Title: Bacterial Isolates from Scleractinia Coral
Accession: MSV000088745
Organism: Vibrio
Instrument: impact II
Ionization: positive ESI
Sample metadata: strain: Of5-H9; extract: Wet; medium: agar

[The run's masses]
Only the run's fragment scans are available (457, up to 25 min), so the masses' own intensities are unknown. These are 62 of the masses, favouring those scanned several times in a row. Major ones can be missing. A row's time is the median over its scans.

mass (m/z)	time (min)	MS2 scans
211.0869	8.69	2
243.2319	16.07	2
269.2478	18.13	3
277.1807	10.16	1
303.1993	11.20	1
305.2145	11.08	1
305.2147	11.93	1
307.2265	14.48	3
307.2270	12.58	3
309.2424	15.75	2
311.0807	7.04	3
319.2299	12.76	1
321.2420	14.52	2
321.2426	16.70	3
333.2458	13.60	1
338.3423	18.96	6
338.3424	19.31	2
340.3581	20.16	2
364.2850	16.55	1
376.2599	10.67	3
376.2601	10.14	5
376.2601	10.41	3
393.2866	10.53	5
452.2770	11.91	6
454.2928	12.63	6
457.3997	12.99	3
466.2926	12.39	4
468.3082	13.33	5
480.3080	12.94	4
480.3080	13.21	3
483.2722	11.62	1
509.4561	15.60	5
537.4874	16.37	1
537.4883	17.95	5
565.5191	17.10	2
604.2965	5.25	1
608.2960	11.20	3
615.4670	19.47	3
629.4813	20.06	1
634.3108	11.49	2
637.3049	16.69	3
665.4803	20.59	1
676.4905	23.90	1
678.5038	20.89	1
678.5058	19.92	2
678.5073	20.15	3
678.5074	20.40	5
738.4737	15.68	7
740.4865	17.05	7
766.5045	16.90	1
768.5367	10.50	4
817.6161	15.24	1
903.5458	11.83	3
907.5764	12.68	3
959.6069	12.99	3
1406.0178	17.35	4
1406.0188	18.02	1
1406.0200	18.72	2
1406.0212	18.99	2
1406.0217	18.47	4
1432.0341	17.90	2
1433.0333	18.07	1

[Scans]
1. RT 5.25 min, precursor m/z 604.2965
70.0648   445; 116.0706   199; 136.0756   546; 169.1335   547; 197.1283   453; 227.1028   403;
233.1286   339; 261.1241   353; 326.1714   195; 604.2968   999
Likely beta-casochemotide-1, CC(C)C(NC(=O)C1CCCN1C(=O)C(N)Cc1ccc(O)cc1)C(=O)NC(CCC(=O)O)C(=O)N1CCCC1C(=O)O or a close isomer (C29H41N5O9, [M+H]+). Likely class: Polypeptides.
Peak formulas, by exact mass:
70.0648 C4H8N+
116.0706 C5H10NO2+
136.0756 C8H10NO+
169.1335 C9H17N2O+
197.1283 C10H17N2O2+
227.1028 C10H15N2O4+
233.1286 C13H17N2O2+
261.1241 C14H17N2O3+
326.1714 C15H24N3O5+
604.2968 C29H42N5O9+ (precursor)

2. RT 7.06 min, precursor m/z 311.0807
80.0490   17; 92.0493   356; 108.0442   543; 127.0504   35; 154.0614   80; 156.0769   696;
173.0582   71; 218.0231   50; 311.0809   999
C12H14N4O4S, seen as [M+H]+. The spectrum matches Sulfadimethoxine, COc1cc(NS(=O)(=O)c2ccc(N)cc2)nc(OC)n1 (MSI level 2). (Benzenoids / Benzene and substituted derivatives).
Peak formulas, by exact mass:
80.0490 C5H6N+
92.0493 C6H6N+
108.0442 C6H6NO+
127.0504 C5H7N2O2+ loss of C7H8N2O2S
154.0614 C6H8N3O2+ loss of C6H7NO2S
156.0769 C6H10N3O2+ loss of C6H5NO2S
173.0582 C9H7N3O+•
218.0231 C6H8N3O4S+ loss of C6H7N
311.0809 C12H15N4O4S+ (precursor)

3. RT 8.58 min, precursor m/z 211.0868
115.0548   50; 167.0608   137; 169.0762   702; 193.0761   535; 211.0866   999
[M+H]+ of C13H10N2O, probably 1-acetyl beta carboline, CC(=O)c1nccc2c1[nH]c1ccccc12.
Peak formulas, by exact mass:
115.0548 C9H7+ loss of C4H4N2O
167.0608 C11H7N2+ loss of C2H4O
169.0762 C11H9N2+ loss of C2H2O
193.0761 C13H9N2+ loss of H2O
211.0866 C13H11N2O+ (precursor)
Possible structures for C13H10N2O [M+H]+ (probability):
1-acetyl beta carboline, CC(=O)c1nccc2c1[nH]c1ccccc12 (0.74)
1-(3H-benzo[e]benzimidazol-2-yl)ethanone, CC(=O)c1nc2c(ccc3ccccc32)[nH]1 (0.05)
other (0.21)

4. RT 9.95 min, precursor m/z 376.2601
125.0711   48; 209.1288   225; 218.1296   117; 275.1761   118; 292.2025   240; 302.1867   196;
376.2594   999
[M+H]+ of C21H33N3O3; best candidate, uncertain: CC(C)(C)C(=O)Nc1cc(NC(=O)C(C)(C)C)cc(NC(=O)C(C)(C)C)c1. Likely class: Benzene and substituted derivatives.
Peak formulas, by exact mass:
125.0711 C6H9N2O+
209.1288 C11H17N2O2+ loss of C10H17NO
218.1296 C12H16N3O+ loss of C9H18O2
275.1761 C16H23N2O2+ loss of C5H11NO
292.2025 C16H26N3O2+ loss of C5H8O
302.1867 C17H24N3O2+ loss of C4H10O
376.2594 C21H34N3O3+ (precursor)
Possible structures for C21H33N3O3 [M+H]+ (probability):
CC(C)(C)C(=O)Nc1cc(NC(=O)C(C)(C)C)cc(NC(=O)C(C)(C)C)c1 (0.68)
other (0.32)

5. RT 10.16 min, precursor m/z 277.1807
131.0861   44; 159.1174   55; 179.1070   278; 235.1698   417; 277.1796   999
Likely C=C1C(C2C(CCC(C)=O)C2(C)C)=CCC1OC(C)=O or a close isomer (C17H24O3, [M+H]+). Likely class: Prenol lipids.
Peak formulas, by exact mass:
131.0861 C10H11+ loss of C7H14O3
159.1174 C12H15+ loss of C5H10O3
179.1070 C11H15O2+ loss of C6H10O
235.1698 C15H23O2+ loss of C2H2O
277.1796 C17H25O3+ (precursor)
Possible structures for C17H24O3 [M+H]+ (probability):
C=C1C(C2C(CCC(C)=O)C2(C)C)=CCC1OC(C)=O (0.45)
(2,6-ditert-butyl-4-formylphenyl) acetate, CC(=O)Oc1c(C(C)(C)C)cc(C=O)cc1C(C)(C)C (0.11)
CC(=O)Oc1c(C)cc2c(c1O)C(C)CCC2C(C)C (0.04)
other (0.40)

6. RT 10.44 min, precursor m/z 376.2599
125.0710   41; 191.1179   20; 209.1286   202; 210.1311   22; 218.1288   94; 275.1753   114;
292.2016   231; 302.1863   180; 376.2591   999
[M+H]+ of C21H33N3O3; best candidate, uncertain: CC(C)(C)C(=O)Nc1cc(NC(=O)C(C)(C)C)cc(NC(=O)C(C)(C)C)c1. Likely class: Benzene and substituted derivatives.
Peak formulas, by exact mass:
125.0710 C6H9N2O+
191.1179 C11H15N2O+ loss of C10H19NO2
209.1286 C11H17N2O2+ loss of C10H17NO
218.1288 C12H16N3O+ loss of C9H18O2
275.1753 C16H23N2O2+ loss of C5H11NO
292.2016 C16H26N3O2+ loss of C5H8O
302.1863 C17H24N3O2+ loss of C4H10O
376.2591 C21H34N3O3+ (precursor)
Possible structures for C21H33N3O3 [M+H]+ (probability):
CC(C)(C)C(=O)Nc1cc(NC(=O)C(C)(C)C)cc(NC(=O)C(C)(C)C)c1 (0.69)
other (0.31)

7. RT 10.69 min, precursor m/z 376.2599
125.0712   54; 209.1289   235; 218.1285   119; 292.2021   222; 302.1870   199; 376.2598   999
[M+H]+ of C21H33N3O3, probably CC(C)(C)C(=O)Nc1cc(NC(=O)C(C)(C)C)cc(NC(=O)C(C)(C)C)c1. Likely class: Benzene and substituted derivatives.
Peak formulas, by exact mass:
125.0712 C6H9N2O+
209.1289 C11H17N2O2+ loss of C10H17NO
218.1285 C12H16N3O+ loss of C9H18O2
292.2021 C16H26N3O2+ loss of C5H8O
302.1870 C17H24N3O2+ loss of C4H10O
376.2598 C21H34N3O3+ (precursor)
Possible structures for C21H33N3O3 [M+H]+ (probability):
CC(C)(C)C(=O)Nc1cc(NC(=O)C(C)(C)C)cc(NC(=O)C(C)(C)C)c1 (0.71)
other (0.29)

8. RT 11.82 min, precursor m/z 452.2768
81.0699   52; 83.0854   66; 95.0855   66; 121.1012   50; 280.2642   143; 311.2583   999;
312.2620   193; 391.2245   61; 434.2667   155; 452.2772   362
Fragments are those of a lysophosphatidylethanolamine. Mass fits LPE 16:1, C21H42NO7P, as [M+H]+.
Peak formulas, by exact mass:
81.0699 C6H9+
83.0854 C6H11+
95.0855 C7H11+
280.2642 C18H34NO+ loss of C3H9O6P
311.2583 C19H35O3+ loss of C2H8NO4P
391.2245 C19H36O6P+ loss of C2H7NO
434.2667 C21H41NO6P+ loss of H2O
452.2772 C21H43NO7P+ (precursor)

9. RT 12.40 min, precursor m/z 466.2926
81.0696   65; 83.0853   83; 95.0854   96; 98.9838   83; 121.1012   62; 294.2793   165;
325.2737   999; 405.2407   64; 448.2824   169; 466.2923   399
Lipid: LPE 17:1 (C22H44NO7P, [M+H]+).
Peak formulas, by exact mass:
81.0696 C6H9+
83.0853 C6H11+
95.0854 C7H11+
98.9838 H4O4P+
294.2793 C19H36NO+ loss of C3H9O6P
325.2737 C20H37O3+ loss of C2H8NO4P
405.2407 C20H38O6P+ loss of C2H7NO
448.2824 C22H43NO6P+ loss of H2O
466.2923 C22H45NO7P+ (precursor)

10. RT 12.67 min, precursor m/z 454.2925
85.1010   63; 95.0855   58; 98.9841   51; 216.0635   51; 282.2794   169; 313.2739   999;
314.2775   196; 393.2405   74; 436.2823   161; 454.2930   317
[M+H]+ of LPE 16:0, C21H44NO7P (rule-based lipid annotation).
Peak formulas, by exact mass:
85.1010 C6H13+
95.0855 C7H11+
98.9841 H4O4P+
216.0635 C5H15NO6P+
282.2794 C18H36NO+ loss of C3H9O6P
313.2739 C19H37O3+ loss of C2H8NO4P
393.2405 C19H38O6P+ loss of C2H7NO
436.2823 C21H43NO6P+ loss of H2O
454.2930 C21H45NO7P+ (precursor)

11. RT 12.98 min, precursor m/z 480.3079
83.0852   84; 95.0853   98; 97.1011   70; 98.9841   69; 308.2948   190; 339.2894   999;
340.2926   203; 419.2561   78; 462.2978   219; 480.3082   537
lysophosphatidylethanolamine; LPE 18:1; C23H46NO7P; [M+H]+.
Peak formulas, by exact mass:
83.0852 C6H11+
95.0853 C7H11+
97.1011 C7H13+
98.9841 H4O4P+
308.2948 C20H38NO+ loss of C3H9O6P
339.2894 C21H39O3+ loss of C2H8NO4P
419.2561 C21H40O6P+ loss of C2H7NO
462.2978 C23H45NO6P+ loss of H2O
480.3082 C23H47NO7P+ (precursor)

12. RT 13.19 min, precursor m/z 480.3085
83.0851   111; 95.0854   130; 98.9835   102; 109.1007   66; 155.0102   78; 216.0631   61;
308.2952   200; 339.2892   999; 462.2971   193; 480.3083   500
[M+H]+ of LPE 18:1, C23H46NO7P (rule-based lipid annotation).
Peak formulas, by exact mass:
83.0851 C6H11+
95.0854 C7H11+
98.9835 H4O4P+
109.1007 C8H13+
155.0102 C3H8O5P+
216.0631 C5H15NO6P+
308.2952 C20H38NO+ loss of C3H9O6P
339.2892 C21H39O3+ loss of C2H8NO4P
462.2971 C23H45NO6P+ loss of H2O
480.3083 C23H47NO7P+ (precursor)

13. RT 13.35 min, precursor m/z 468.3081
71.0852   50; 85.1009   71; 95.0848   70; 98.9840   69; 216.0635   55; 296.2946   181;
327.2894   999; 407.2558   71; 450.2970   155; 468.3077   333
lysophosphatidylethanolamine; LPE 17:0; C22H46NO7P; [M+H]+.
Peak formulas, by exact mass:
71.0852 C5H11+
85.1009 C6H13+
95.0848 C7H11+
98.9840 H4O4P+
216.0635 C5H15NO6P+
296.2946 C19H38NO+ loss of C3H9O6P
327.2894 C20H39O3+ loss of C2H8NO4P
407.2558 C20H40O6P+ loss of C2H7NO
450.2970 C22H45NO6P+ loss of H2O
468.3077 C22H47NO7P+ (precursor)

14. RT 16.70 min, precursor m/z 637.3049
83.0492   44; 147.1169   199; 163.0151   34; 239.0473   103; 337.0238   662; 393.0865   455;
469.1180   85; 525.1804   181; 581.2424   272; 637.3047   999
[M+H]+ of C33H50O8P2; best candidate, uncertain: CC(C)(C)c1ccc(OP2(=O)OCC3(CO2)COP(=O)(Oc2ccc(C(C)(C)C)cc2C(C)(C)C)OC3)c(C(C)(C)C)c1.
Peak formulas, by exact mass:
83.0492 C5H7O+
147.1169 C11H15+
163.0151 C5H8O4P+
239.0473 C11H12O4P+
337.0238 C11H15O8P2+
393.0865 C15H23O8P2+
469.1180 C21H27O8P2+ loss of C12H24
525.1804 C25H35O8P2+ loss of C8H16
581.2424 C29H43O8P2+ loss of C4H8
637.3047 C33H51O8P2+ (precursor)
Possible structures for C33H50O8P2 [M+H]+ (probability):
CC(C)(C)c1ccc(OP2(=O)OCC3(CO2)COP(=O)(Oc2ccc(C(C)(C)C)cc2C(C)(C)C)OC3)c(C(C)(C)C)c1 (0.64)
other (0.36)

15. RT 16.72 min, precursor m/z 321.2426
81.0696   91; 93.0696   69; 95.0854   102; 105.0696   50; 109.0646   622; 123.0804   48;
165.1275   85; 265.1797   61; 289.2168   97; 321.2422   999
C20H33O3+; most likely C20H32O3 as [M+H]+. No structure assigned.
Peak formulas, by exact mass:
81.0696 C6H9+
93.0696 C7H9+
95.0854 C7H11+
105.0696 C8H9+
109.0646 C7H9O+
123.0804 C8H11O+ loss of C12H22O2
165.1275 C11H17O+ loss of C9H16O2
265.1797 C16H25O3+ loss of C4H8
289.2168 C19H29O2+ loss of CH4O
321.2422 C20H33O3+ (precursor)

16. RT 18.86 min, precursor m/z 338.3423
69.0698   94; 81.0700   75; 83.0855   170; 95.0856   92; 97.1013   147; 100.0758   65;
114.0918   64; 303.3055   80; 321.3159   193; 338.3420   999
[M+H]+ of C22H43NO. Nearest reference: FA 22:1 amide; the fit is partial. Belongs to fatty acid amide.
Peak formulas, by exact mass:
69.0698 C5H9+
81.0700 C6H9+
83.0855 C6H11+
95.0856 C7H11+
97.1013 C7H13+
100.0758 C5H10NO+
114.0918 C6H12NO+
303.3055 C22H39+ loss of H2O + NH3
321.3159 C22H41O+ loss of NH3
338.3420 C22H44NO+ (precursor)

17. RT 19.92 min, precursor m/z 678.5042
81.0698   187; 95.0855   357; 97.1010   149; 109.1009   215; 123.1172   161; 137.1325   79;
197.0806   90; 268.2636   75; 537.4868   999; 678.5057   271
Level 3: PE 31:0 | C36H72NO8P | [M+H]+. Only the total of carbons and double bonds is known.
Peak formulas, by exact mass:
81.0698 C6H9+
95.0855 C7H11+
97.1010 C7H13+
109.1009 C8H13+
123.1172 C9H15+
137.1325 C10H17+
197.0806 C10H13O4+
268.2636 C17H34NO+
537.4868 C34H65O4+ loss of C2H8NO4P
678.5057 C36H73NO8P+ (precursor)

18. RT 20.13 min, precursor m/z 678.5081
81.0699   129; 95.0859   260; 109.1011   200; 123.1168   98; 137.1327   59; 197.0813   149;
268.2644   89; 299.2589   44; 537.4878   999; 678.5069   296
PE 31:0, C36H72NO8P, [M+H]+; phosphatidylethanolamine by its class-specific fragments.
Peak formulas, by exact mass:
81.0699 C6H9+
95.0859 C7H11+
109.1011 C8H13+
123.1168 C9H15+
137.1327 C10H17+
197.0813 C10H13O4+
268.2644 C17H34NO+
299.2589 C18H35O3+
537.4878 C34H65O4+ loss of C2H8NO4P
678.5069 C36H73NO8P+ (precursor)

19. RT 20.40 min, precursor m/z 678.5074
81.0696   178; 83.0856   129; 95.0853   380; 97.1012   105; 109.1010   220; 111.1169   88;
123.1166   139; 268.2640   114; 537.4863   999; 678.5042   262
[M+H]+ of PE 31:0, C36H72NO8P (rule-based lipid annotation).
Peak formulas, by exact mass:
81.0696 C6H9+
83.0856 C6H11+
95.0853 C7H11+
97.1012 C7H13+
109.1010 C8H13+
111.1169 C8H15+
123.1166 C9H15+
268.2640 C17H34NO+
537.4863 C34H65O4+ loss of C2H8NO4P
678.5042 C36H73NO8P+ (precursor)

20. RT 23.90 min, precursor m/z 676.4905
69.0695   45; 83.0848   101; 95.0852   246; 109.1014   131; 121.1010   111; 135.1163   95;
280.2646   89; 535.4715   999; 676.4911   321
phosphatidylethanolamine; PE 31:1; C36H70NO8P; [M+H]+.
Peak formulas, by exact mass:
69.0695 C5H9+
83.0848 C6H11+
95.0852 C7H11+
109.1014 C8H13+
280.2646 C18H34NO+
535.4715 C34H63O4+ loss of C2H8NO4P
676.4911 C36H71NO8P+ (precursor)

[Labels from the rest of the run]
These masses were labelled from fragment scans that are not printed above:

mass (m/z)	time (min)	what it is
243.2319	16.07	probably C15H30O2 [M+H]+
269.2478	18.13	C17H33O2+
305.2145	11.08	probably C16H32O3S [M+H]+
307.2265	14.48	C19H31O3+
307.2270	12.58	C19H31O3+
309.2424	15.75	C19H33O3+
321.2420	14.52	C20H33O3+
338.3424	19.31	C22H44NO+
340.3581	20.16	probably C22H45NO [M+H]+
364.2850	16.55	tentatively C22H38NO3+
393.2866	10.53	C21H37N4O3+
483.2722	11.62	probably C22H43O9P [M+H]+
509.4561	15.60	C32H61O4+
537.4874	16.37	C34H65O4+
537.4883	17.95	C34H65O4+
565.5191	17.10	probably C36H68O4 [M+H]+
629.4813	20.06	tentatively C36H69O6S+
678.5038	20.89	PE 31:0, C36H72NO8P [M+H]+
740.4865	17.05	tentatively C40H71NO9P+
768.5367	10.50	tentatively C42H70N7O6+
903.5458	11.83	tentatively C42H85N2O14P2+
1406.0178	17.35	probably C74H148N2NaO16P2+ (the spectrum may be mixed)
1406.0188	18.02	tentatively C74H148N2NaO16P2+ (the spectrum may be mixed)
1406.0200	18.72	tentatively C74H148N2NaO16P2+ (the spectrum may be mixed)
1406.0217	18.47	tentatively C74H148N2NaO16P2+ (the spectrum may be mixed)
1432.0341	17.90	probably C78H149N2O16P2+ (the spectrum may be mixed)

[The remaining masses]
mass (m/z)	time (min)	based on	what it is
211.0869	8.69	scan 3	likely 1-acetyl beta carboline, C13H10N2O [M+H]+
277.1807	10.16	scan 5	likely C=C1C(C2C(CCC(C)=O)C2(C)C)=CCC1OC(C)=O or an isomer, C17H24O3 [M+H]+
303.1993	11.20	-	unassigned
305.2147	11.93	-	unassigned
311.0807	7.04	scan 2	putatively Sulfadimethoxine, C12H14N4O4S [M+H]+, often an added standard
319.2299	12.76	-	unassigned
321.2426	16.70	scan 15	probably C20H32O3 [M+H]+
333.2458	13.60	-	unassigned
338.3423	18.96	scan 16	tentatively FA 22:1 amide or an isomer, C22H43NO [M+H]+, usually a lab contaminant
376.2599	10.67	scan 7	likely CC(C)(C)C(=O)Nc1cc(NC(=O)C(C)(C)C)cc(NC(=O)C(C)(C)C)c1, C21H33N3O3 [M+H]+, usually a lab contaminant
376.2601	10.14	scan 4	tentatively CC(C)(C)C(=O)Nc1cc(NC(=O)C(C)(C)C)cc(NC(=O)C(C)(C)C)c1, C21H33N3O3 [M+H]+, usually a lab contaminant
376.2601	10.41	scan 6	tentatively CC(C)(C)C(=O)Nc1cc(NC(=O)C(C)(C)C)cc(NC(=O)C(C)(C)C)c1, C21H33N3O3 [M+H]+, usually a lab contaminant
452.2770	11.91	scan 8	LPE 16:1, C21H42NO7P [M+H]+
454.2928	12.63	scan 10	LPE 16:0, C21H44NO7P [M+H]+
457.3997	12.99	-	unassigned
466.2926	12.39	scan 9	LPE 17:1, C22H44NO7P [M+H]+
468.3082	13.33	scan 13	LPE 17:0, C22H46NO7P [M+H]+
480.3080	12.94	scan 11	LPE 18:1, C23H46NO7P [M+H]+
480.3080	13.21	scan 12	LPE 18:1, C23H46NO7P [M+H]+
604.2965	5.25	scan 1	likely beta-casochemotide-1 or an isomer, C29H41N5O9 [M+H]+
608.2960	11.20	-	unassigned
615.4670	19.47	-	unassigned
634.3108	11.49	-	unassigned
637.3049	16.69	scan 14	tentatively CC(C)(C)c1ccc(OP2(=O)OCC3(CO2)COP(=O)(Oc2ccc(C(C)(C)C)cc2C(C)(C)C)OC3)c(C(C)(C)C)c1, C33H50O8P2 [M+H]+, usually a lab contaminant
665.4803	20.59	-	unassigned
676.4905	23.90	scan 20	PE 31:1, C36H70NO8P [M+H]+
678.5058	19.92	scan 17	PE 31:0, C36H72NO8P [M+H]+
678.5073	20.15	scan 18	PE 31:0, C36H72NO8P [M+H]+
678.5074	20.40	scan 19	PE 31:0, C36H72NO8P [M+H]+
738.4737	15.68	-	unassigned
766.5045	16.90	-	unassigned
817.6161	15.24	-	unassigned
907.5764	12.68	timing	probably [2M+H]+ of the molecule that gives 454.2928 (LPE 16:0)
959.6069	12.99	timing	probably [2M+H]+ of the molecule that gives 480.3080 (LPE 18:1)
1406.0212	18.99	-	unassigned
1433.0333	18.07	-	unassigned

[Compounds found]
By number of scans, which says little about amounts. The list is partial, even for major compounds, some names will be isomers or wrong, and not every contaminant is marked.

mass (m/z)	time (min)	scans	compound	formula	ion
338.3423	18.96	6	tentatively FA 22:1 amide or an isomer, usually a lab contaminant	C22H43NO	[M+H]+
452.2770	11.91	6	LPE 16:1	C21H42NO7P	[M+H]+
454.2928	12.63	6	LPE 16:0	C21H44NO7P	[M+H]+
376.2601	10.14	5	tentatively CC(C)(C)C(=O)Nc1cc(NC(=O)C(C)(C)C)cc(NC(=O)C(C)(C)C)c1, usually a lab contaminant	C21H33N3O3	[M+H]+
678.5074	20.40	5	PE 31:0	C36H72NO8P	[M+H]+
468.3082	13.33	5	LPE 17:0	C22H46NO7P	[M+H]+
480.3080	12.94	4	LPE 18:1	C23H46NO7P	[M+H]+
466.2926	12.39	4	LPE 17:1	C22H44NO7P	[M+H]+
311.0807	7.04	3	putatively Sulfadimethoxine, often an added standard	C12H14N4O4S	[M+H]+
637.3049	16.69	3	tentatively CC(C)(C)c1ccc(OP2(=O)OCC3(CO2)COP(=O)(Oc2ccc(C(C)(C)C)cc2C(C)(C)C)OC3)c(C(C)(C)C)c1, usually a lab contaminant	C33H50O8P2	[M+H]+
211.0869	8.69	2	likely 1-acetyl beta carboline	C13H10N2O	[M+H]+
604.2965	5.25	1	likely beta-casochemotide-1 or an isomer	C29H41N5O9	[M+H]+
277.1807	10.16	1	likely C=C1C(C2C(CCC(C)=O)C2(C)C)=CCC1OC(C)=O or an isomer	C17H24O3	[M+H]+
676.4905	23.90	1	PE 31:1	C36H70NO8P	[M+H]+